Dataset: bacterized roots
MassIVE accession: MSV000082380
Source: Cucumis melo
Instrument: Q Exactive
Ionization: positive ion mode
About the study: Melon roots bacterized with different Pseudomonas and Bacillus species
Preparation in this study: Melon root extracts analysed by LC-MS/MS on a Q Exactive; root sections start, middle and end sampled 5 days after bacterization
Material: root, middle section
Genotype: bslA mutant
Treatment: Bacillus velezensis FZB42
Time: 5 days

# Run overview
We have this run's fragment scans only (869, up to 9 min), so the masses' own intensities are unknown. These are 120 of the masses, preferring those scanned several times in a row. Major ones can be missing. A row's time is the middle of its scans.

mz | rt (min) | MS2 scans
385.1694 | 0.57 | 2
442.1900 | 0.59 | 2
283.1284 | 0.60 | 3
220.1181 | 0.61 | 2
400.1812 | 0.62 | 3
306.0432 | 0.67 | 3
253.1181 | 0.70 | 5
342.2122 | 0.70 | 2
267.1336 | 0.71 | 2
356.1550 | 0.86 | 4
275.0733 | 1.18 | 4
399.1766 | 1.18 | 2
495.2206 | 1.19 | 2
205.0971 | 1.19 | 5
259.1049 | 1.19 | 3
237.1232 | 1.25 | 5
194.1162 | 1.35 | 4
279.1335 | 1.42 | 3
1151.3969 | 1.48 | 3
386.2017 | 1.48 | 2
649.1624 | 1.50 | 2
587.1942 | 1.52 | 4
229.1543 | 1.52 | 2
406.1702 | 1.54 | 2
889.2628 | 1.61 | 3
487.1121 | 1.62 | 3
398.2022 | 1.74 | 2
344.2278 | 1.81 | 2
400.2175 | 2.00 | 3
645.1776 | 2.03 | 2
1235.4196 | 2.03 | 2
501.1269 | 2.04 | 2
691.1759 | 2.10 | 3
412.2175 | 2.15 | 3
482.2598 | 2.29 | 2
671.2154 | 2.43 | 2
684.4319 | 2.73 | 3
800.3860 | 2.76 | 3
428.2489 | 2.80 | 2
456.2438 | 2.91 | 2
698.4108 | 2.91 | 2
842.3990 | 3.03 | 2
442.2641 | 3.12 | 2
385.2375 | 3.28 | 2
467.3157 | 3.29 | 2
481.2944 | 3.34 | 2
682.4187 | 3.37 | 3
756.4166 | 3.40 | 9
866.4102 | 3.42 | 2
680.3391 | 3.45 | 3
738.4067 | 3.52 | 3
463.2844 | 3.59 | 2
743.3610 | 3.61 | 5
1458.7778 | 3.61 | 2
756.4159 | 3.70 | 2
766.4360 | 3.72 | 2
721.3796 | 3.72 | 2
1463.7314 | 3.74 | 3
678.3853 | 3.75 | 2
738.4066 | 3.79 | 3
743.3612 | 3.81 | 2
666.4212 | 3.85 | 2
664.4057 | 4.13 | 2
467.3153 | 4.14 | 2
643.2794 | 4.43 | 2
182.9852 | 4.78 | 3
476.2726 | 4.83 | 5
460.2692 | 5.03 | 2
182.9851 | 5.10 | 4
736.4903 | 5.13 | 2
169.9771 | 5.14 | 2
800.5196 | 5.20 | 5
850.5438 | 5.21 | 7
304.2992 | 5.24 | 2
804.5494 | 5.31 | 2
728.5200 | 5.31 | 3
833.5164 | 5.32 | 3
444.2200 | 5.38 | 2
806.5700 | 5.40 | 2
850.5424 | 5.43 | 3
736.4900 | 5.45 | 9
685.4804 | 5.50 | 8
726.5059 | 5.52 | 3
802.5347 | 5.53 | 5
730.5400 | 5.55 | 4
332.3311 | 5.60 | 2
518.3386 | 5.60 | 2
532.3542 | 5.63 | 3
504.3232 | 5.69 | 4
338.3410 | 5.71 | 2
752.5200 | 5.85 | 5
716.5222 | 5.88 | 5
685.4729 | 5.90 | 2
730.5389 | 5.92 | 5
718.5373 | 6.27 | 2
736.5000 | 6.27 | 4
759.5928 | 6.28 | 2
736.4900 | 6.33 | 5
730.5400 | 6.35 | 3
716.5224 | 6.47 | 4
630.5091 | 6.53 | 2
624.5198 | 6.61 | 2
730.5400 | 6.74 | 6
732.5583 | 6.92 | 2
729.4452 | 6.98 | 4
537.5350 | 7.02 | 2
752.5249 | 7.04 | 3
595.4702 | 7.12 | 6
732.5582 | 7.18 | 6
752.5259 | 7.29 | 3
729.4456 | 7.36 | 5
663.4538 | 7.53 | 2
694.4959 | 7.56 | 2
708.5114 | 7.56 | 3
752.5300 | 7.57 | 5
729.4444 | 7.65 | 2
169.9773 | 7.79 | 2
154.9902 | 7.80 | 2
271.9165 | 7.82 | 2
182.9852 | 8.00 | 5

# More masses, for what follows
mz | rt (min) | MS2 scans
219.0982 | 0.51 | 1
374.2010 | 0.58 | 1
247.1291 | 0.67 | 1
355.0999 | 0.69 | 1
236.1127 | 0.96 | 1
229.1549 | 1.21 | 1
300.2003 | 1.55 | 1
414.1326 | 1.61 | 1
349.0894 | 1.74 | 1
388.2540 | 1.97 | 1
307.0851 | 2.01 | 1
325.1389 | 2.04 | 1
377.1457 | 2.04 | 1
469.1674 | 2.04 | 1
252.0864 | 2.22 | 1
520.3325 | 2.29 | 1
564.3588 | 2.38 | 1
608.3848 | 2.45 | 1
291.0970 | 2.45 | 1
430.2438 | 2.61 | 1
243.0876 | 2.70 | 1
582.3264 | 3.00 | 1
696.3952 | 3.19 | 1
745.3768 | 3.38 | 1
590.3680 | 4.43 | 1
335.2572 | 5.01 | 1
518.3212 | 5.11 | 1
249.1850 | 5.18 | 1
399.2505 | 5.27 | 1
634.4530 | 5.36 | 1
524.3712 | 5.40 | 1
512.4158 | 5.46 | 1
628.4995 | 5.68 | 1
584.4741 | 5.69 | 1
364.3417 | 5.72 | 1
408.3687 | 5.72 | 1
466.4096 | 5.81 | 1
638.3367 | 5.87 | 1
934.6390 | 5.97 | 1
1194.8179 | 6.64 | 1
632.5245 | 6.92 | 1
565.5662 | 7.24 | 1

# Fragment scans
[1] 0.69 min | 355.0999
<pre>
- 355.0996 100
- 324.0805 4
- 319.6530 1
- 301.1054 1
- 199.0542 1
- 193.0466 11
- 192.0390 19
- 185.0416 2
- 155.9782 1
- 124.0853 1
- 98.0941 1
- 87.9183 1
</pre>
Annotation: [M+Na]+ of C14H20O9; a weak lead is Leonuriside A, COc1cc(O)cc(OC)c1OC1OC(CO)C(O)C(O)C1O or something close to it. (p = 0.52).
Candidates for C14H20O9 [M+Na]+, with the chance of each:
Leonuriside A, COc1cc(O)cc(OC)c1OC1OC(CO)C(O)C(O)C1O 0.32
Koaburaside, COc1cc(OC2OC(CO)C(O)C(O)C2O)cc(OC)c1O 0.16
none of these 0.52
Assigned peaks:
m/z 355.0996 C14H20NaO9+ precursor
m/z 324.0805 C13H17NaO8+•
m/z 193.0466 C8H10NaO4+
m/z 192.0390 C8H9NaO4+•
m/z 185.0416 C6H10NaO5+

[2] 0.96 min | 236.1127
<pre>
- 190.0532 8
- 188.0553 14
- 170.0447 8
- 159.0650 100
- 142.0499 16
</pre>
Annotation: Best structure, with high confidence: triacetin, CC(=O)OCC(COC(C)=O)OC(C)=O (C9H14O6, [M+NH4]+). (p = 0.96). Class: Glycerolipids.
Candidates for C9H14O6 [M+NH4]+, with the chance of each:
triacetin, CC(=O)OCC(COC(C)=O)OC(C)=O 0.96
none of these 0.04
Assigned peaks:
m/z 188.0553 C7H10NO5+
m/z 170.0447 C7H8NO4+
m/z 159.0650 C7H11O4+

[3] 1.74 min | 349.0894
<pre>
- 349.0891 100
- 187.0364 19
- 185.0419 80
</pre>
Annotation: [M+Na]+ of C15H18O8; a weak lead is Coumaroyl Hexoside, O=C(C=Cc1ccc(O)cc1)OC1OC(CO)C(O)C(O)C1O or something close to it. (p = 0.64).
Assigned peaks:
m/z 349.0891 C15H18NaO8+ precursor
m/z 187.0364 C9H8NaO3+
m/z 185.0419 C6H10NaO5+

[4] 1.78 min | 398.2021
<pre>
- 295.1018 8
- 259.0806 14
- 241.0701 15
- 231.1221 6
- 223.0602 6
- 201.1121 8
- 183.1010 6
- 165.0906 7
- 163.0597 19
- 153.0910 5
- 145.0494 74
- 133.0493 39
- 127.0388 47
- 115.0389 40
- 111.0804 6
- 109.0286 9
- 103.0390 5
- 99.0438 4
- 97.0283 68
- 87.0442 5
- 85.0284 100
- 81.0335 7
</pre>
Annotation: [M+NH4]+ of C16H28O10; a weak lead is C=C(C)CCOC1OC(COC2OCC(O)C(O)C2O)C(O)C(O)C1O or something close to it. (p = 0.52). Class: Fatty Acyls.
Candidates for C16H28O10 [M+NH4]+, with the chance of each:
C=C(C)CCOC1OC(COC2OCC(O)C(O)C2O)C(O)C(O)C1O 0.08
C=C(C)CCOC1OC(COC2OC(CO)C(O)C2O)C(O)C(O)C1O 0.05
CCC=CCOC1OC(COC2OCC(O)C(O)C2O)C(O)C(O)C1O 0.05
none of these 0.82
Assigned peaks:
m/z 295.1018 C11H19O9+
m/z 231.1221 C11H19O5+
m/z 201.1121 C10H17O4+
m/z 183.1010 C10H15O3+
m/z 165.0906 C10H13O2+
m/z 163.0597 C6H11O5+
m/z 153.0910 C9H13O2+
m/z 145.0494 C6H9O4+
m/z 133.0493 C5H9O4+
m/z 127.0388 C6H7O3+
m/z 115.0389 C5H7O3+
m/z 111.0804 C7H11O+
m/z 109.0286 C6H5O2+
m/z 103.0390 C4H7O3+
m/z 99.0438 C5H7O2+
m/z 97.0283 C5H5O2+
m/z 87.0442 C4H7O2+
m/z 85.0284 C4H5O2+
m/z 81.0335 C5H5O+

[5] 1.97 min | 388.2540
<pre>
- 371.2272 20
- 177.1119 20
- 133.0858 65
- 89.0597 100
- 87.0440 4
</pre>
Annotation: Best structure, with high confidence: Octaethylene glycol, OCCOCCOCCOCCOCCOCCOCCOCCO (C16H34O9, [M+NH4]+). (p = 0.91). Class: Organooxygen compounds.
Candidates for C16H34O9 [M+NH4]+, with the chance of each:
Octaethylene glycol, OCCOCCOCCOCCOCCOCCOCCOCCO 0.91
none of these 0.09
Assigned peaks:
m/z 371.2272 C16H35O9+
m/z 177.1119 C8H17O4+ from *CCOCCOCCOCCO
m/z 133.0858 C6H13O3+ from *CCOCCOCCO
m/z 89.0597 C4H9O2+ from *CCOCCO
m/z 87.0440 C4H7O2+

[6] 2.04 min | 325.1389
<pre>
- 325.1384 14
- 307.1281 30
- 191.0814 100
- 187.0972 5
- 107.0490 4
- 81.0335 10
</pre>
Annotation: [M+H]+ of C15H20N2O6, probably Quinoxalinedione + 2Methyl +, Cc1cc2[nH]c(=O)c(=O)n(CC(O)C(O)C(O)CO)c2cc1C. (p = 0.83). Class: Diazanaphthalenes.
Candidates for C15H20N2O6 [M+H]+, with the chance of each:
Quinoxalinedione + 2Methyl +, Cc1cc2[nH]c(=O)c(=O)n(CC(O)C(O)C(O)CO)c2cc1C 0.83
none of these 0.17
Assigned peaks:
m/z 325.1384 C15H21N2O6+ precursor
m/z 307.1281 C15H19N2O5+
m/z 191.0814 C10H11N2O2+ from *n1c(=O)c(=O)[nH]c2cc(C)c(C)cc21
m/z 187.0972 C9H15O4+
m/z 107.0490 C7H7O+
m/z 81.0335 C5H5O+

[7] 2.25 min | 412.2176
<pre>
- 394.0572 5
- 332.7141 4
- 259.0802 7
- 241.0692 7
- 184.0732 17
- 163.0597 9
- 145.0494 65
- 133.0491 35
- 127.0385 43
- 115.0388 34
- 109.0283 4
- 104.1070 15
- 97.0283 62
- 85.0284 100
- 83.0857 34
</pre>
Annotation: Likely 3-Hexenylvicianoside, CCC=CCCOC1OC(COC2OCC(O)C(O)C2O)C(O)C(O)C1O or a close isomer (C17H30O10, [M+NH4]+). (p = 0.74). Class: Fatty Acyls.
Candidates for C17H30O10 [M+NH4]+, with the chance of each:
3-Hexenylvicianoside, CCC=CCCOC1OC(COC2OCC(O)C(O)C2O)C(O)C(O)C1O 0.40
CCC=CCCOC1OC(COC2OC(CO)C(O)C2O)C(O)C(O)C1O 0.09
CCC=CCCOC1OC(COC2OCC(O)(CO)C2O)C(O)C(O)C1O 0.04
none of these 0.47
Assigned peaks:
m/z 163.0597 C6H11O5+
m/z 145.0494 C6H9O4+
m/z 133.0491 C5H9O4+
m/z 127.0385 C6H7O3+
m/z 115.0388 C5H7O3+
m/z 109.0283 C6H5O2+
m/z 97.0283 C5H5O2+
m/z 85.0284 C4H5O2+
m/z 83.0857 C6H11+

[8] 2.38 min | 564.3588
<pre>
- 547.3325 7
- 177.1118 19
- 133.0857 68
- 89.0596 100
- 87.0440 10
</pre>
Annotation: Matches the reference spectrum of dodecaethylene glycol. Formula C24H50O13, ion [M+NH4]+, structure C(COCCOCCOCCOCCO)OCCOCCOCCOCCOCCOCCOCCO.
Assigned peaks:
m/z 547.3325 C24H51O13+
m/z 177.1118 C8H17O4+ from *CCOCCOCCOCCO
m/z 133.0857 C6H13O3+ from *CCOCCOCCO
m/z 89.0596 C4H9O2+ from *CCOCCO
m/z 87.0440 C4H7O2+

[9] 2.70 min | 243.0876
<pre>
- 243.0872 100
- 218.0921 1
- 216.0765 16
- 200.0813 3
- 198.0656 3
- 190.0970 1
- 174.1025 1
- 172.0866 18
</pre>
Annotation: [M+H]+, C12H10N4O2, Cc1cc2nc3nc(O)nc(O)c3nc2cc1C, lumichrome [level 2].
Assigned peaks:
m/z 243.0872 C12H11N4O2+ precursor
m/z 216.0765 C11H10N3O2+
m/z 200.0813 C11H10N3O+
m/z 198.0656 C11H8N3O+
m/z 172.0866 C10H10N3+

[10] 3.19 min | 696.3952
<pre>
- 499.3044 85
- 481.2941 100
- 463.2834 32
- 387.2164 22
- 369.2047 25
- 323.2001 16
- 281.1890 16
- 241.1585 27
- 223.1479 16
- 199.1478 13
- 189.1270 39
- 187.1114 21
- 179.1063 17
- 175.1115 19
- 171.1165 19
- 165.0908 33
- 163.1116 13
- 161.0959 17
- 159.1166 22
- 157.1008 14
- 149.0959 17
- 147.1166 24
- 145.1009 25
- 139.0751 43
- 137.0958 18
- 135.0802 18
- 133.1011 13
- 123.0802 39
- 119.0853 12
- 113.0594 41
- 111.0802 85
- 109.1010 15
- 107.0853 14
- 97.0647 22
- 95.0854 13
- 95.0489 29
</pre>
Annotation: Formula C36H54O12, ion [M+NH4]+. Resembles arvenin III (CC(C)(O)C=CC(=O)C(C)(O)C1C(O)CC2(C)C3CC=C4C(CC(OC5OC(CO)C(O)C(O)C5O)C(=O)C4(C)C)C3(C)C(=O)CC12C) but not peak for peak; possibly an isomer. Compound class: Lipids and lipid-like molecules / Steroids and steroid derivatives.
Assigned peaks:
m/z 499.3044 C30H43O6+
m/z 387.2164 C23H31O5+
m/z 369.2047 C23H29O4+
m/z 241.1585 C17H21O+
m/z 223.1479 C17H19+
m/z 199.1478 C15H19+
m/z 189.1270 C13H17O+
m/z 187.1114 C13H15O+
m/z 175.1115 C12H15O+
m/z 171.1165 C13H15+
m/z 161.0959 C11H13O+
m/z 159.1166 C12H15+
m/z 157.1008 C12H13+
m/z 149.0959 C10H13O+
m/z 147.1166 C11H15+
m/z 145.1009 C11H13+
m/z 139.0751 C8H11O2+
m/z 137.0958 C9H13O+
m/z 135.0802 C9H11O+
m/z 133.1011 C10H13+
m/z 123.0802 C8H11O+
m/z 119.0853 C9H11+
m/z 113.0594 C6H9O2+
m/z 111.0802 C7H11O+
m/z 109.1010 C8H13+
m/z 107.0853 C8H11+
m/z 97.0647 C6H9O+
m/z 95.0854 C7H11+
m/z 95.0489 C6H7O+

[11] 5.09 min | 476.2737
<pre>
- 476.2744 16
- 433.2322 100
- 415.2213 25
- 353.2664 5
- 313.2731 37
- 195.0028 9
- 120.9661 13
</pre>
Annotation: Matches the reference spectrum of LPE 16:0: C21H44NO7P, ion [M+Na]+. Compound class: lysophosphatidylethanolamine.
Assigned peaks:
m/z 476.2744 C21H44NNaO7P+ precursor
m/z 433.2322 C19H39NaO7P+
m/z 415.2213 C19H37NaO6P+
m/z 353.2664 C19H38NaO4+
m/z 313.2731 C19H37O3+
m/z 195.0028 C3H9NaO6P+

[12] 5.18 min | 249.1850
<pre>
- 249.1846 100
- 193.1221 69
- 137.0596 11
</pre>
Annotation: Tentatively 3',5'-Bis(tert-butyl)-4'-hydroxyacetophenone, CC(=O)c1cc(C(C)(C)C)c(O)c(C(C)(C)C)c1 (C16H24O2, [M+H]+). (p = 0.67).
Candidates for C16H24O2 [M+H]+, with the chance of each:
3',5'-Bis(tert-butyl)-4'-hydroxyacetophenone, CC(=O)c1cc(C(C)(C)C)c(O)c(C(C)(C)C)c1 0.67
none of these 0.33
Assigned peaks:
m/z 249.1846 C16H25O2+ precursor
m/z 193.1221 C12H17O2+
m/z 137.0596 C8H9O2+

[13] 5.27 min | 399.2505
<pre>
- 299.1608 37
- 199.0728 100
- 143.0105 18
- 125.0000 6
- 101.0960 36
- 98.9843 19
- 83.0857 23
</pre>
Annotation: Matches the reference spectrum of Tri(butoxyethyl)phosphate. Formula C18H39O7P, ion [M+H]+, structure CCCCOCCOP(=O)(OCCOCCCC)OCCOCCCC. Belongs to Organic acids and derivatives / Organic phosphoric acids and derivatives.
Assigned peaks:
m/z 299.1608 C12H28O6P+ from *OP(=O)(OCCOCCCC)OCCOCCCC
m/z 199.0728 C6H16O5P+
m/z 143.0105 C2H8O5P+
m/z 125.0000 C2H6O4P+
m/z 101.0960 C6H13O+ from *CCOCCCC
m/z 98.9843 H4O4P+
m/z 83.0857 C6H11+

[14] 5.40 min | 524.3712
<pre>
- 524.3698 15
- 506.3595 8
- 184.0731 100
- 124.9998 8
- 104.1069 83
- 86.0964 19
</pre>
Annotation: [M+H]+ of LPC 18:0, C26H54NO7P (rule-based lipid annotation).
Assigned peaks:
m/z 524.3698 C26H55NO7P+ precursor
m/z 506.3595 C26H53NO6P+
m/z 184.0731 C5H15NO4P+
m/z 124.9998 C2H6O4P+
m/z 104.1069 C5H14NO+
m/z 86.0964 C5H12N+

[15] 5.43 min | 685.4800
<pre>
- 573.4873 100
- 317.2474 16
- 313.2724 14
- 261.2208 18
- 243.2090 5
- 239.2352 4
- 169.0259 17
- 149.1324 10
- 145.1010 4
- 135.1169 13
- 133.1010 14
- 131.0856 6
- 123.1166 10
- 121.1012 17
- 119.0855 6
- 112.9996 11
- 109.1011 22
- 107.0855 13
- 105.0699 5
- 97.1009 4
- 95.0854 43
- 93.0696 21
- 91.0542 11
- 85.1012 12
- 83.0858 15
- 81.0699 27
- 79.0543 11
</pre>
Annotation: [M+H]+ of C38H69O8P; a weak lead is CCC=CCC=CCC=CCCCCCCCC(=O)OC(COC(=O)CCCCCCCCCCCCCCC)COP(=O)(O)OC or something close to it. (p = 0.56). Class: Glycerophospholipids.
Assigned peaks:
m/z 573.4873 C37H65O4+
m/z 317.2474 C21H33O2+
m/z 313.2724 C19H37O3+
m/z 261.2208 C18H29O+
m/z 169.0259 C4H10O5P+
m/z 149.1324 C11H17+
m/z 145.1010 C11H13+
m/z 135.1169 C10H15+
m/z 133.1010 C10H13+
m/z 131.0856 C10H11+
m/z 123.1166 C9H15+
m/z 121.1012 C9H13+
m/z 119.0855 C9H11+
m/z 112.9996 CH6O4P+
m/z 109.1011 C8H13+
m/z 107.0855 C8H11+
m/z 105.0699 C8H9+
m/z 97.1009 C7H13+
m/z 95.0854 C7H11+
m/z 93.0696 C7H9+
m/z 91.0542 C7H7+
m/z 85.1012 C6H13+
m/z 83.0858 C6H11+
m/z 81.0699 C6H9+
m/z 79.0543 C6H7+

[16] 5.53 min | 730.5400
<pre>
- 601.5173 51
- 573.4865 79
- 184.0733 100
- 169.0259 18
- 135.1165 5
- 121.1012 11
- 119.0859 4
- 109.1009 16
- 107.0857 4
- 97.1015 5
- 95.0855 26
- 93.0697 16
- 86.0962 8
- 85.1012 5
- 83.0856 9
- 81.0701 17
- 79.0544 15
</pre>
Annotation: [M+H]+ of PC 32:2, C40H76NO8P (rule-based lipid annotation).
Assigned peaks:
m/z 601.5173 C39H69O4+
m/z 573.4865 C37H65O4+
m/z 184.0733 C5H15NO4P+
m/z 169.0259 C4H10O5P+
m/z 135.1165 C10H15+
m/z 121.1012 C9H13+
m/z 119.0859 C9H11+
m/z 109.1009 C8H13+
m/z 107.0857 C8H11+
m/z 97.1015 C7H13+
m/z 95.0855 C7H11+
m/z 93.0697 C7H9+
m/z 86.0962 C5H12N+
m/z 85.1012 C6H13+
m/z 83.0856 C6H11+
m/z 81.0701 C6H9+
m/z 79.0544 C6H7+

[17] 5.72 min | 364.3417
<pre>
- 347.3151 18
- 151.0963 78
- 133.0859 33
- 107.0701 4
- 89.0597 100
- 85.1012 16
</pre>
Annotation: [M+NH4]+ of C20H42O4; a weak lead is 2-[2-(2-tetradecoxyethoxy)ethoxy]ethanol, CCCCCCCCCCCCCCOCCOCCOCCO or something close to it. (p = 0.61). Class: Organooxygen compounds.
Assigned peaks:
m/z 347.3151 C20H43O4+
m/z 151.0963 C6H15O4+
m/z 107.0701 C4H11O3+
m/z 85.1012 C6H13+

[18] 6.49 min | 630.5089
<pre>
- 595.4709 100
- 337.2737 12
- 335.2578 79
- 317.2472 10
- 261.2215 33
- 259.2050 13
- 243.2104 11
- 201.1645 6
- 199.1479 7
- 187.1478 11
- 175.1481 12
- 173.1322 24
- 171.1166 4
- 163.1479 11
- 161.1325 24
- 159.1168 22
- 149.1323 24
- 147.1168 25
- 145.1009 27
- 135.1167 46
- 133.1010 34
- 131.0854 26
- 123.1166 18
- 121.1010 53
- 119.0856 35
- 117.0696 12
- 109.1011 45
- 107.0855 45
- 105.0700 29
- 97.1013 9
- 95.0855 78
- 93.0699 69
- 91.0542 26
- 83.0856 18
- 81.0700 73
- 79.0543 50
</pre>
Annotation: DG 18:3_18:3, C39H64O5, [M+NH4]+; diacylglycerol by its class-specific fragments.
Assigned peaks:
m/z 595.4709 C39H63O4+
m/z 337.2737 C21H37O3+
m/z 335.2578 C21H35O3+
m/z 317.2472 C21H33O2+
m/z 261.2215 C18H29O+
m/z 259.2050 C18H27O+
m/z 243.2104 C18H27+
m/z 201.1645 C15H21+
m/z 199.1479 C15H19+
m/z 187.1478 C14H19+
m/z 175.1481 C13H19+
m/z 173.1322 C13H17+
m/z 171.1166 C13H15+
m/z 163.1479 C12H19+
m/z 161.1325 C12H17+
m/z 159.1168 C12H15+
m/z 149.1323 C11H17+
m/z 147.1168 C11H15+
m/z 145.1009 C11H13+
m/z 135.1167 C10H15+
m/z 133.1010 C10H13+
m/z 131.0854 C10H11+
m/z 123.1166 C9H15+
m/z 121.1010 C9H13+
m/z 119.0856 C9H11+
m/z 117.0696 C9H9+
m/z 109.1011 C8H13+
m/z 107.0855 C8H11+
m/z 105.0700 C8H9+
m/z 97.1013 C7H13+
m/z 95.0855 C7H11+
m/z 93.0699 C7H9+
m/z 91.0542 C7H7+
m/z 83.0856 C6H11+
m/z 81.0700 C6H9+
m/z 79.0543 C6H7+

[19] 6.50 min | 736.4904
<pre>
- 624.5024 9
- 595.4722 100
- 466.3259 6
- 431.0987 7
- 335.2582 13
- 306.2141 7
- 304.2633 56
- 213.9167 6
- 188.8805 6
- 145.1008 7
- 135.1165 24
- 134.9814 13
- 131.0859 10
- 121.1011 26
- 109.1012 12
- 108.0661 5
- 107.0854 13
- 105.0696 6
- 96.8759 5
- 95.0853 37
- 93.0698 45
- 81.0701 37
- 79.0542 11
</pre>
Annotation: Level 3: PE 36:6 | C41H70NO8P | [M+H]+.
Assigned peaks:
m/z 595.4722 C39H63O4+
m/z 335.2582 C21H35O3+
m/z 304.2633 C20H34NO+
m/z 145.1008 C11H13+
m/z 135.1165 C10H15+
m/z 131.0859 C10H11+
m/z 121.1011 C9H13+
m/z 109.1012 C8H13+
m/z 108.0661 C3H10NO3+
m/z 107.0854 C8H11+
m/z 105.0696 C8H9+
m/z 95.0853 C7H11+
m/z 93.0698 C7H9+
m/z 81.0701 C6H9+
m/z 79.0542 C6H7+

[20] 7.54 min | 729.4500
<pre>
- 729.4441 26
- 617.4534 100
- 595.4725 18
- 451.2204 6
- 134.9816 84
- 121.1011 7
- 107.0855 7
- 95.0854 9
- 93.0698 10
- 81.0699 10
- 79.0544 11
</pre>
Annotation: CCC=CCC=CCC=CCCCCCCCC(=O)OCC(COP(=O)(O)OC)OC(=O)CCCCCCCC=CCC=CCC=CCC or a close isomer (C40H67O8P, [M+Na]+). (p = 0.97). Class: Glycerophospholipids.
Candidates for C40H67O8P [M+Na]+, with the chance of each:
CCC=CCC=CCC=CCCCCCCCC(=O)OCC(COP(=O)(O)OC)OC(=O)CCCCCCCC=CCC=CCC=CCC 0.45
CCC=CCC=CCC=CCC=CCCCCCCC(=O)OC(COC(=O)CCCCCCCC=CCC=CCCC)COP(=O)(O)OC 0.07
none of these 0.48
Assigned peaks:
m/z 729.4441 C40H67NaO8P+ precursor
m/z 595.4725 C39H63O4+
m/z 451.2204 C22H37NaO6P+
m/z 134.9816 CH5NaO4P+
m/z 121.1011 C9H13+
m/z 107.0855 C8H11+
m/z 95.0854 C7H11+
m/z 93.0698 C7H9+
m/z 81.0699 C6H9+
m/z 79.0544 C6H7+

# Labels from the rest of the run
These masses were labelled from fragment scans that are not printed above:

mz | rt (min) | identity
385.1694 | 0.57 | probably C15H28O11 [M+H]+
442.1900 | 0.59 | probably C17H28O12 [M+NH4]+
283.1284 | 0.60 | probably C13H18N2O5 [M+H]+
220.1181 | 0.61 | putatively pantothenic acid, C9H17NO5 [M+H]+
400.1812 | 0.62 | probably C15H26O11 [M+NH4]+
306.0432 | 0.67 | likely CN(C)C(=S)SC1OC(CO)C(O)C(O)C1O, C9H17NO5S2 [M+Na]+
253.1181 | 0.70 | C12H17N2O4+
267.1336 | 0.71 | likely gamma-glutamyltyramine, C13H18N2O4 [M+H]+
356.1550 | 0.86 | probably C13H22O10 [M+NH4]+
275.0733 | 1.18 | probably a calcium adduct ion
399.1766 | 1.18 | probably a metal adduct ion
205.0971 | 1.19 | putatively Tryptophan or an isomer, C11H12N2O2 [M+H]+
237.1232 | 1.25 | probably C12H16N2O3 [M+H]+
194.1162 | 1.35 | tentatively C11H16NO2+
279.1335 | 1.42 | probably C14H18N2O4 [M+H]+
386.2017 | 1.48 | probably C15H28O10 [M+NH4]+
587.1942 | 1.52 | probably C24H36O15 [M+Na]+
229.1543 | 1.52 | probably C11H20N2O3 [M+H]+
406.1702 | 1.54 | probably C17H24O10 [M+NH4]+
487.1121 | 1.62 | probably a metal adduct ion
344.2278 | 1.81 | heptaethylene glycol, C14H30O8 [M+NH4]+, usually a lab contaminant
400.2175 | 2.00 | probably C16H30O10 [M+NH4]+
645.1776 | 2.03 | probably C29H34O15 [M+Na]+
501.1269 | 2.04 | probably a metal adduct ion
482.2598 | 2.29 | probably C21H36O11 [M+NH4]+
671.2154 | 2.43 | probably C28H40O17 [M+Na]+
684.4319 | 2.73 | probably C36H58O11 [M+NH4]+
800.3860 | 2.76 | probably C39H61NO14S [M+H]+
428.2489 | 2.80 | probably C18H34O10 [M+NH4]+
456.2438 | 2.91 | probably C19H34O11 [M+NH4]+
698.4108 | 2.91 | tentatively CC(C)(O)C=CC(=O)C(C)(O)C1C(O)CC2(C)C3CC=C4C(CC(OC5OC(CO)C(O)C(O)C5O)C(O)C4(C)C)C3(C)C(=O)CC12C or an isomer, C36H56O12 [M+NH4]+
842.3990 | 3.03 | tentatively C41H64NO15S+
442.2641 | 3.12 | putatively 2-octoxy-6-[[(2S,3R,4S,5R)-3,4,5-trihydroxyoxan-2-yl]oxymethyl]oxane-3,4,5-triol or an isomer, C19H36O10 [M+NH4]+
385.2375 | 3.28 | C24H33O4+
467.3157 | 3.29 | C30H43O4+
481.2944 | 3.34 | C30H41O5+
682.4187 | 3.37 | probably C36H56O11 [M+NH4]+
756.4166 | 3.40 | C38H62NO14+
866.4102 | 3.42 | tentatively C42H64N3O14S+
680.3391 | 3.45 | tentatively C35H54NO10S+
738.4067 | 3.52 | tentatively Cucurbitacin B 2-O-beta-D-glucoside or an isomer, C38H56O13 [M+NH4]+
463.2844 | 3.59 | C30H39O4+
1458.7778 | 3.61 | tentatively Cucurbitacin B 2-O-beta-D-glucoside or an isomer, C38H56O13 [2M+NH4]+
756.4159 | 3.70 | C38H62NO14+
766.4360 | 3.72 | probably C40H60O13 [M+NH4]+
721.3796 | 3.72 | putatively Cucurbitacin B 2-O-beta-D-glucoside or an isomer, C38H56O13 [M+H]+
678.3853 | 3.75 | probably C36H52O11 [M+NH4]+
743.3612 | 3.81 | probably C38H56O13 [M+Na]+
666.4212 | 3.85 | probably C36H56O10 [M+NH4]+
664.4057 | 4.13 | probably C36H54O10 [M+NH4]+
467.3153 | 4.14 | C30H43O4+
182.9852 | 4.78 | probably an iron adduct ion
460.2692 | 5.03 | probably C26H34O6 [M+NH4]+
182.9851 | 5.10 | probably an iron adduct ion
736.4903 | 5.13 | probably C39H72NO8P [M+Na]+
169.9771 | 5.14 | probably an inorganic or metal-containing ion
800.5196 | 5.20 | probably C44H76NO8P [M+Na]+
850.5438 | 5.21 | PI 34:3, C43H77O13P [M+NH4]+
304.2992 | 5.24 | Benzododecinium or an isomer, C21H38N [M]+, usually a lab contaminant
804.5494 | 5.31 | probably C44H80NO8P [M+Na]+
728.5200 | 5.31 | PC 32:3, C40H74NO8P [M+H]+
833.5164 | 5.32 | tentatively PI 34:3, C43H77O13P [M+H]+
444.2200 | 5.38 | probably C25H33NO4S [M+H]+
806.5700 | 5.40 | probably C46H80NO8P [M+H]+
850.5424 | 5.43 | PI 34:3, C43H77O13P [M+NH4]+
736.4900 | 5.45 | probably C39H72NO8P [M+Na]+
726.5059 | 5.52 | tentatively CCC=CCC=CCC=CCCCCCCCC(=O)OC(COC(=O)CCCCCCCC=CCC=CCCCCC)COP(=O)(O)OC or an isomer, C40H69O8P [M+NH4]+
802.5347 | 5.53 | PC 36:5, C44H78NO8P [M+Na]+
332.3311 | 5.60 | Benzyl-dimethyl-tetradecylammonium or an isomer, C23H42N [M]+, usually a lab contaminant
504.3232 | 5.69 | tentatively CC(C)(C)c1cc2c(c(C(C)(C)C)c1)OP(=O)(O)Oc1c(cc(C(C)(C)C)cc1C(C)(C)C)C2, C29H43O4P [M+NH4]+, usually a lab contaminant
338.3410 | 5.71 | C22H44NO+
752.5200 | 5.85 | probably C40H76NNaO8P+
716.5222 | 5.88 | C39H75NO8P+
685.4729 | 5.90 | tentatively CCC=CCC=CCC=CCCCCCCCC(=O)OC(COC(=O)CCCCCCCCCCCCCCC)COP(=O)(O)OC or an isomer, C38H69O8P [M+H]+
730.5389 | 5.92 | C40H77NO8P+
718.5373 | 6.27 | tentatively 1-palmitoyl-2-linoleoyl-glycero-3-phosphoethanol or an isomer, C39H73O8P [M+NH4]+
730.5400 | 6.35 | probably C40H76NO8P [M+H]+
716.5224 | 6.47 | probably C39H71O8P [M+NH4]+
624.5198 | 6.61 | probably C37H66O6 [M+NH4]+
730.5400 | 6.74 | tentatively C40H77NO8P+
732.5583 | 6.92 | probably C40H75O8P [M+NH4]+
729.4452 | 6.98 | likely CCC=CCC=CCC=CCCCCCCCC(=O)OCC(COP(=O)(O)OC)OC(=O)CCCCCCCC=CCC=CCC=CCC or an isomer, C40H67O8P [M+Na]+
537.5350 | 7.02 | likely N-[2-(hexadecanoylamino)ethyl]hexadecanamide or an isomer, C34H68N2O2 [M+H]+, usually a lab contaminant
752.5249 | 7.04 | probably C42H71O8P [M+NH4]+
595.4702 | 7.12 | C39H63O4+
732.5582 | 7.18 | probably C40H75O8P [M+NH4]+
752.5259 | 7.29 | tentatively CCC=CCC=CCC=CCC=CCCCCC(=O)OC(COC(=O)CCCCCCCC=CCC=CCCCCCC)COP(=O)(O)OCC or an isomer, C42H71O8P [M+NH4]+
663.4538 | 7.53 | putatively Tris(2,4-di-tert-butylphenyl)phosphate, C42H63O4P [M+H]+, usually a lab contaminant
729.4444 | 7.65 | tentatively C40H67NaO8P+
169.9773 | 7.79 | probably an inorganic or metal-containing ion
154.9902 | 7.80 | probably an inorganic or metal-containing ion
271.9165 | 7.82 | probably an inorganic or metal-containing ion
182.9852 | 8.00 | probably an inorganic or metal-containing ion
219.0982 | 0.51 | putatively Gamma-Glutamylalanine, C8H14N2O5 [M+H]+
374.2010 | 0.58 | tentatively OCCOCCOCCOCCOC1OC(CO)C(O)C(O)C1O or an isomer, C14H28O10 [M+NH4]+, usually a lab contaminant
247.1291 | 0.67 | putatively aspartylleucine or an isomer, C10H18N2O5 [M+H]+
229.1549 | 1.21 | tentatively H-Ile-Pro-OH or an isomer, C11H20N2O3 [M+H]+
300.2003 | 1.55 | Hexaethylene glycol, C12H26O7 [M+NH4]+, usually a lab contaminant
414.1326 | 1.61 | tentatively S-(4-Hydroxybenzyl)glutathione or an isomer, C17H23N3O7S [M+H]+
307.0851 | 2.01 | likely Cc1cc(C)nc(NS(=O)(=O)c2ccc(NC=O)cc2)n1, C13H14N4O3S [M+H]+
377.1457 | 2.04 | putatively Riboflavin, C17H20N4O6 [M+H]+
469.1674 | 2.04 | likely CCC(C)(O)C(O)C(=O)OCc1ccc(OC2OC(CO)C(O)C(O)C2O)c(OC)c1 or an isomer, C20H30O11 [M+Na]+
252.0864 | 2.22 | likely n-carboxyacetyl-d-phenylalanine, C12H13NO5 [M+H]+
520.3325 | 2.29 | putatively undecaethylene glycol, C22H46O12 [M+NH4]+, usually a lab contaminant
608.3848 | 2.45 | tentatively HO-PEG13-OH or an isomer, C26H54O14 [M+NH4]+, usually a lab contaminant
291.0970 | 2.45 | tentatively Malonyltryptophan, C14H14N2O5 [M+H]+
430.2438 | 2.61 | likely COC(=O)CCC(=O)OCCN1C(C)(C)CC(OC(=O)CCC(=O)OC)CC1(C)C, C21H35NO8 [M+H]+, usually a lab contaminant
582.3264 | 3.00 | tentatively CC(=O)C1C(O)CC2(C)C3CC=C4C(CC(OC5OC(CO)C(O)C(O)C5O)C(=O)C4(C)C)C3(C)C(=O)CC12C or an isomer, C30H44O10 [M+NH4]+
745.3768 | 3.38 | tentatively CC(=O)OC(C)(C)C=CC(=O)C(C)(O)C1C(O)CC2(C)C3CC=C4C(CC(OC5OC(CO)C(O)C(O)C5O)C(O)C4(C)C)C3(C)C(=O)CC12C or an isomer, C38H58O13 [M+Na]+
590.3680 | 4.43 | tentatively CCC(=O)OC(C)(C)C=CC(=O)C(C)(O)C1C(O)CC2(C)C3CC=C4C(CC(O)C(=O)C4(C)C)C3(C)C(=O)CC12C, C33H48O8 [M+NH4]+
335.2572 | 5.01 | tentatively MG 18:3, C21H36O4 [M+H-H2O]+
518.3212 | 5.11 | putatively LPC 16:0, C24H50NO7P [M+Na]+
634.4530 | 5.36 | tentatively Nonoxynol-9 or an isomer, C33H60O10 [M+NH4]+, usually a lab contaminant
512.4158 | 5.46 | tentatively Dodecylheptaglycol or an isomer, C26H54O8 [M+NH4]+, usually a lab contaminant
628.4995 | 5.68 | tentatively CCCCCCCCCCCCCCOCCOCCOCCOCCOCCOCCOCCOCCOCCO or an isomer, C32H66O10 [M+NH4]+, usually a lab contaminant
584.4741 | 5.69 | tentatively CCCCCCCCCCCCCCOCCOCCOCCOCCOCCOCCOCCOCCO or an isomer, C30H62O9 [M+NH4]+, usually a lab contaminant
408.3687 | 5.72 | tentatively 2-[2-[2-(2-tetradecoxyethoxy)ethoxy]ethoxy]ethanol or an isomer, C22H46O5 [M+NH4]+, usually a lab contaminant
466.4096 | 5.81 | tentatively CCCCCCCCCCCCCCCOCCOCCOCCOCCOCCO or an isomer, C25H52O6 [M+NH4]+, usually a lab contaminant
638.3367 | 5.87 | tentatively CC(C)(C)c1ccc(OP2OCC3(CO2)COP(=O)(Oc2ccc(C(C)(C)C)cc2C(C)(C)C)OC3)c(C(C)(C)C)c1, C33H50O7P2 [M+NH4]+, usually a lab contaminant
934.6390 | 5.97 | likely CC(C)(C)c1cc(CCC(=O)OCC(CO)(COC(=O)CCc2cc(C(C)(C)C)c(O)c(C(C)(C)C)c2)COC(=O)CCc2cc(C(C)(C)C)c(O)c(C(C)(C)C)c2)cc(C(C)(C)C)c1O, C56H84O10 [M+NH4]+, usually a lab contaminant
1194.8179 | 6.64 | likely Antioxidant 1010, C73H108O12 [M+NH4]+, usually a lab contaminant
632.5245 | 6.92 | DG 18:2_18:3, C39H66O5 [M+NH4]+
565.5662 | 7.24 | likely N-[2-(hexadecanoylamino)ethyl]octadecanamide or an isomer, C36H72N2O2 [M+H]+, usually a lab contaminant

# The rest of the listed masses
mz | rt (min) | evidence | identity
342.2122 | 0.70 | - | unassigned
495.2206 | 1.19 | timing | probably [2M+Na]+ of the molecule that gives 237.1232 (C12H16N2O3)
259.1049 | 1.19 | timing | probably [M+Na]+ of the molecule that gives 237.1232 (C12H16N2O3)
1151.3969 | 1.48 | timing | probably [2M+Na]+ of the molecule that gives 587.1942 (C24H36O15)
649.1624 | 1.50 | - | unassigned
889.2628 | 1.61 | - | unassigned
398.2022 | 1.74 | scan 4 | tentatively C=C(C)CCOC1OC(COC2OCC(O)C(O)C2O)C(O)C(O)C1O or an isomer, C16H28O10 [M+NH4]+
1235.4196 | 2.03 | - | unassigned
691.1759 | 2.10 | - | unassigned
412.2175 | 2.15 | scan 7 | likely 3-Hexenylvicianoside or an isomer, C17H30O10 [M+NH4]+
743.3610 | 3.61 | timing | probably [M+Na]+ of the molecule that gives 738.4067 (tentatively Cucurbitacin B 2-O-beta-D-glucoside or an isomer)
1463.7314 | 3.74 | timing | probably [2M+Na]+ of the molecule that gives 721.3796 (putatively Cucurbitacin B 2-O-beta-D-glucoside or an isomer)
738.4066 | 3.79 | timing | probably [M+NH4]+ of the molecule that gives 721.3796 (putatively Cucurbitacin B 2-O-beta-D-glucoside or an isomer)
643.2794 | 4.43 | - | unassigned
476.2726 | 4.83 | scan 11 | putatively LPE 16:0, C21H44NO7P [M+Na]+
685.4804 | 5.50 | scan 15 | tentatively CCC=CCC=CCC=CCCCCCCCC(=O)OC(COC(=O)CCCCCCCCCCCCCCC)COP(=O)(O)OC or an isomer, C38H69O8P [M+H]+
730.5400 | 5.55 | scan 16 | PC 32:2, C40H76NO8P [M+H]+
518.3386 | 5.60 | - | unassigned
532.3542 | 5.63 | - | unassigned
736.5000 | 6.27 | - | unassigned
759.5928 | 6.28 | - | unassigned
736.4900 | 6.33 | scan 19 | PE 36:6, C41H70NO8P [M+H]+
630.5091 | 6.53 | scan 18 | DG 18:3_18:3, C39H64O5 [M+NH4]+
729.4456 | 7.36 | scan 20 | CCC=CCC=CCC=CCCCCCCCC(=O)OCC(COP(=O)(O)OC)OC(=O)CCCCCCCC=CCC=CCC=CCC or an isomer, C40H67O8P [M+Na]+
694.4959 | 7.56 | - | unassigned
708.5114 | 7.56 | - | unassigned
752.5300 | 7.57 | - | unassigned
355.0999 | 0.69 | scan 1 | tentatively Leonuriside A or an isomer, C14H20O9 [M+Na]+
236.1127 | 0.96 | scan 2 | triacetin, C9H14O6 [M+NH4]+
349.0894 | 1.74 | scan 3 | tentatively Coumaroyl Hexoside or an isomer, C15H18O8 [M+Na]+
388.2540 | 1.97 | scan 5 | Octaethylene glycol, C16H34O9 [M+NH4]+, usually a lab contaminant
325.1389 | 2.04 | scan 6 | likely Quinoxalinedione + 2Methyl +, C15H20N2O6 [M+H]+
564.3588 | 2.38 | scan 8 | putatively dodecaethylene glycol, C24H50O13 [M+NH4]+, usually a lab contaminant
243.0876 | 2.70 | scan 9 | putatively lumichrome, C12H10N4O2 [M+H]+
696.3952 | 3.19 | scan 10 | tentatively arvenin III or an isomer, C36H54O12 [M+NH4]+
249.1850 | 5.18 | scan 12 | tentatively 3',5'-Bis(tert-butyl)-4'-hydroxyacetophenone, C16H24O2 [M+H]+, usually a lab contaminant
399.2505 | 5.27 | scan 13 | putatively Tri(butoxyethyl)phosphate, C18H39O7P [M+H]+, usually a lab contaminant
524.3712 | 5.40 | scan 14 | LPC 18:0, C26H54NO7P [M+H]+
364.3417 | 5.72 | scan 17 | tentatively 2-[2-(2-tetradecoxyethoxy)ethoxy]ethanol or an isomer, C20H42O4 [M+NH4]+, usually a lab contaminant

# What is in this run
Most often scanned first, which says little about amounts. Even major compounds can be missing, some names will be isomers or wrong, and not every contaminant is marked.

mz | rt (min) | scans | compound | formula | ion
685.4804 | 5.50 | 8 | tentatively CCC=CCC=CCC=CCCCCCCCC(=O)OC(COC(=O)CCCCCCCCCCCCCCC)COP(=O)(O)OC or an isomer | C38H69O8P | [M+H]+
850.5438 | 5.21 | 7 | PI 34:3 | C43H77O13P | [M+NH4]+
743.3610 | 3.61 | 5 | tentatively Cucurbitacin B 2-O-beta-D-glucoside or an isomer | C38H56O13 | probably [M+Na]+
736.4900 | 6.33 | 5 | PE 36:6 | C41H70NO8P | [M+H]+
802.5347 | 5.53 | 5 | PC 36:5 | C44H78NO8P | [M+Na]+
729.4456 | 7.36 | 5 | CCC=CCC=CCC=CCCCCCCCC(=O)OCC(COP(=O)(O)OC)OC(=O)CCCCCCCC=CCC=CCC=CCC or an isomer | C40H67O8P | [M+Na]+
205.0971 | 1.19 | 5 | putatively Tryptophan or an isomer | C11H12N2O2 | [M+H]+
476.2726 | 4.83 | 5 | putatively LPE 16:0 | C21H44NO7P | [M+Na]+
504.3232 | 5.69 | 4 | tentatively CC(C)(C)c1cc2c(c(C(C)(C)C)c1)OP(=O)(O)Oc1c(cc(C(C)(C)C)cc1C(C)(C)C)C2, usually a lab contaminant | C29H43O4P | [M+NH4]+
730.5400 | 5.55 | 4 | PC 32:2 | C40H76NO8P | [M+H]+
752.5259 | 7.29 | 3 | tentatively CCC=CCC=CCC=CCC=CCCCCC(=O)OC(COC(=O)CCCCCCCC=CCC=CCCCCCC)COP(=O)(O)OCC or an isomer | C42H71O8P | [M+NH4]+
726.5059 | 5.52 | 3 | tentatively CCC=CCC=CCC=CCCCCCCCC(=O)OC(COC(=O)CCCCCCCC=CCC=CCCCCC)COP(=O)(O)OC or an isomer | C40H69O8P | [M+NH4]+
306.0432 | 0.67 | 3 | likely CN(C)C(=S)SC1OC(CO)C(O)C(O)C1O | C9H17NO5S2 | [M+Na]+
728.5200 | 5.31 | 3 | PC 32:3 | C40H74NO8P | [M+H]+
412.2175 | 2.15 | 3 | likely 3-Hexenylvicianoside or an isomer | C17H30O10 | [M+NH4]+
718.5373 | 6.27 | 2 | tentatively 1-palmitoyl-2-linoleoyl-glycero-3-phosphoethanol or an isomer | C39H73O8P | [M+NH4]+
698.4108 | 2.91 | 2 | tentatively CC(C)(O)C=CC(=O)C(C)(O)C1C(O)CC2(C)C3CC=C4C(CC(OC5OC(CO)C(O)C(O)C5O)C(O)C4(C)C)C3(C)C(=O)CC12C or an isomer | C36H56O12 | [M+NH4]+
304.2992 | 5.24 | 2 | Benzododecinium or an isomer, usually a lab contaminant | C21H38N | [M]+
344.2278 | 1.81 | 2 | heptaethylene glycol, usually a lab contaminant | C14H30O8 | [M+NH4]+
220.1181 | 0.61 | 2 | putatively pantothenic acid | C9H17NO5 | [M+H]+
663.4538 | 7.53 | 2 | putatively Tris(2,4-di-tert-butylphenyl)phosphate, usually a lab contaminant | C42H63O4P | [M+H]+
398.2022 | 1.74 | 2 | tentatively C=C(C)CCOC1OC(COC2OCC(O)C(O)C2O)C(O)C(O)C1O or an isomer | C16H28O10 | [M+NH4]+
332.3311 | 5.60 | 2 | Benzyl-dimethyl-tetradecylammonium or an isomer, usually a lab contaminant | C23H42N | [M]+
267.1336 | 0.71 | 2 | likely gamma-glutamyltyramine | C13H18N2O4 | [M+H]+
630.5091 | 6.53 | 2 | DG 18:3_18:3 | C39H64O5 | [M+NH4]+
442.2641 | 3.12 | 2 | putatively 2-octoxy-6-[[(2S,3R,4S,5R)-3,4,5-trihydroxyoxan-2-yl]oxymethyl]oxane-3,4,5-triol or an isomer | C19H36O10 | [M+NH4]+
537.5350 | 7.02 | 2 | likely N-[2-(hexadecanoylamino)ethyl]hexadecanamide or an isomer, usually a lab contaminant | C34H68N2O2 | [M+H]+
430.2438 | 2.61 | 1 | likely COC(=O)CCC(=O)OCCN1C(C)(C)CC(OC(=O)CCC(=O)OC)CC1(C)C, usually a lab contaminant | C21H35NO8 | [M+H]+
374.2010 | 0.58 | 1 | tentatively OCCOCCOCCOCCOC1OC(CO)C(O)C(O)C1O or an isomer, usually a lab contaminant | C14H28O10 | [M+NH4]+
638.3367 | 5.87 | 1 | tentatively CC(C)(C)c1ccc(OP2OCC3(CO2)COP(=O)(Oc2ccc(C(C)(C)C)cc2C(C)(C)C)OC3)c(C(C)(C)C)c1, usually a lab contaminant | C33H50O7P2 | [M+NH4]+
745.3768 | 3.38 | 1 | tentatively CC(=O)OC(C)(C)C=CC(=O)C(C)(O)C1C(O)CC2(C)C3CC=C4C(CC(OC5OC(CO)C(O)C(O)C5O)C(O)C4(C)C)C3(C)C(=O)CC12C or an isomer | C38H58O13 | [M+Na]+
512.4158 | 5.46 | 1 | tentatively Dodecylheptaglycol or an isomer, usually a lab contaminant | C26H54O8 | [M+NH4]+
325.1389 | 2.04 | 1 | likely Quinoxalinedione + 2Methyl + | C15H20N2O6 | [M+H]+
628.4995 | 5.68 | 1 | tentatively CCCCCCCCCCCCCCOCCOCCOCCOCCOCCOCCOCCOCCOCCO or an isomer, usually a lab contaminant | C32H66O10 | [M+NH4]+
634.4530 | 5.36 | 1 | tentatively Nonoxynol-9 or an isomer, usually a lab contaminant | C33H60O10 | [M+NH4]+
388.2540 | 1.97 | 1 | Octaethylene glycol, usually a lab contaminant | C16H34O9 | [M+NH4]+
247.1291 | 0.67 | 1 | putatively aspartylleucine or an isomer | C10H18N2O5 | [M+H]+
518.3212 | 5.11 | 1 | putatively LPC 16:0 | C24H50NO7P | [M+Na]+
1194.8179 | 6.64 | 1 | likely Antioxidant 1010, usually a lab contaminant | C73H108O12 | [M+NH4]+
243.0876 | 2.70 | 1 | putatively lumichrome | C12H10N4O2 | [M+H]+
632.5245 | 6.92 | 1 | DG 18:2_18:3 | C39H66O5 | [M+NH4]+
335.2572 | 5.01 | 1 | tentatively MG 18:3 | C21H36O4 | [M+H-H2O]+
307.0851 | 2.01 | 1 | likely Cc1cc(C)nc(NS(=O)(=O)c2ccc(NC=O)cc2)n1 | C13H14N4O3S | [M+H]+
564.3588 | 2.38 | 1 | putatively dodecaethylene glycol, usually a lab contaminant | C24H50O13 | [M+NH4]+
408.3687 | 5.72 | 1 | tentatively 2-[2-[2-(2-tetradecoxyethoxy)ethoxy]ethoxy]ethanol or an isomer, usually a lab contaminant | C22H46O5 | [M+NH4]+
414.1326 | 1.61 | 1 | tentatively S-(4-Hydroxybenzyl)glutathione or an isomer | C17H23N3O7S | [M+H]+
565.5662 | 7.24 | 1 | likely N-[2-(hexadecanoylamino)ethyl]octadecanamide or an isomer, usually a lab contaminant | C36H72N2O2 | [M+H]+
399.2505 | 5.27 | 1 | putatively Tri(butoxyethyl)phosphate, usually a lab contaminant | C18H39O7P | [M+H]+
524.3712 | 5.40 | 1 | LPC 18:0 | C26H54NO7P | [M+H]+
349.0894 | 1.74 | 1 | tentatively Coumaroyl Hexoside or an isomer | C15H18O8 | [M+Na]+
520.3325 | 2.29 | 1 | putatively undecaethylene glycol, usually a lab contaminant | C22H46O12 | [M+NH4]+
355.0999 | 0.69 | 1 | tentatively Leonuriside A or an isomer | C14H20O9 | [M+Na]+
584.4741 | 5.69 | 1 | tentatively CCCCCCCCCCCCCCOCCOCCOCCOCCOCCOCCOCCOCCO or an isomer, usually a lab contaminant | C30H62O9 | [M+NH4]+
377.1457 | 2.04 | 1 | putatively Riboflavin | C17H20N4O6 | [M+H]+
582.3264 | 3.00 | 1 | tentatively CC(=O)C1C(O)CC2(C)C3CC=C4C(CC(OC5OC(CO)C(O)C(O)C5O)C(=O)C4(C)C)C3(C)C(=O)CC12C or an isomer | C30H44O10 | [M+NH4]+
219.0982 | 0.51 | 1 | putatively Gamma-Glutamylalanine | C8H14N2O5 | [M+H]+
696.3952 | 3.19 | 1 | tentatively arvenin III or an isomer | C36H54O12 | [M+NH4]+
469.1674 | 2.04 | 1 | likely CCC(C)(O)C(O)C(=O)OCc1ccc(OC2OC(CO)C(O)C(O)C2O)c(OC)c1 or an isomer | C20H30O11 | [M+Na]+
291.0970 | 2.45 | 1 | tentatively Malonyltryptophan | C14H14N2O5 | [M+H]+
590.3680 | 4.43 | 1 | tentatively CCC(=O)OC(C)(C)C=CC(=O)C(C)(O)C1C(O)CC2(C)C3CC=C4C(CC(O)C(=O)C4(C)C)C3(C)C(=O)CC12C | C33H48O8 | [M+NH4]+
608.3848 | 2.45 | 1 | tentatively HO-PEG13-OH or an isomer, usually a lab contaminant | C26H54O14 | [M+NH4]+
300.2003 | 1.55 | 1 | Hexaethylene glycol, usually a lab contaminant | C12H26O7 | [M+NH4]+
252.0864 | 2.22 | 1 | likely n-carboxyacetyl-d-phenylalanine | C12H13NO5 | [M+H]+
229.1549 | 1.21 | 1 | tentatively H-Ile-Pro-OH or an isomer | C11H20N2O3 | [M+H]+
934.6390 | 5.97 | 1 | likely CC(C)(C)c1cc(CCC(=O)OCC(CO)(COC(=O)CCc2cc(C(C)(C)C)c(O)c(C(C)(C)C)c2)COC(=O)CCc2cc(C(C)(C)C)c(O)c(C(C)(C)C)c2)cc(C(C)(C)C)c1O, usually a lab contaminant | C56H84O10 | [M+NH4]+
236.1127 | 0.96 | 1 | triacetin | C9H14O6 | [M+NH4]+
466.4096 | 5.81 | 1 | tentatively CCCCCCCCCCCCCCCOCCOCCOCCOCCOCCO or an isomer, usually a lab contaminant | C25H52O6 | [M+NH4]+
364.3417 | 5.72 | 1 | tentatively 2-[2-(2-tetradecoxyethoxy)ethoxy]ethanol or an isomer, usually a lab contaminant | C20H42O4 | [M+NH4]+
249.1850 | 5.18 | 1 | tentatively 3',5'-Bis(tert-butyl)-4'-hydroxyacetophenone, usually a lab contaminant | C16H24O2 | [M+H]+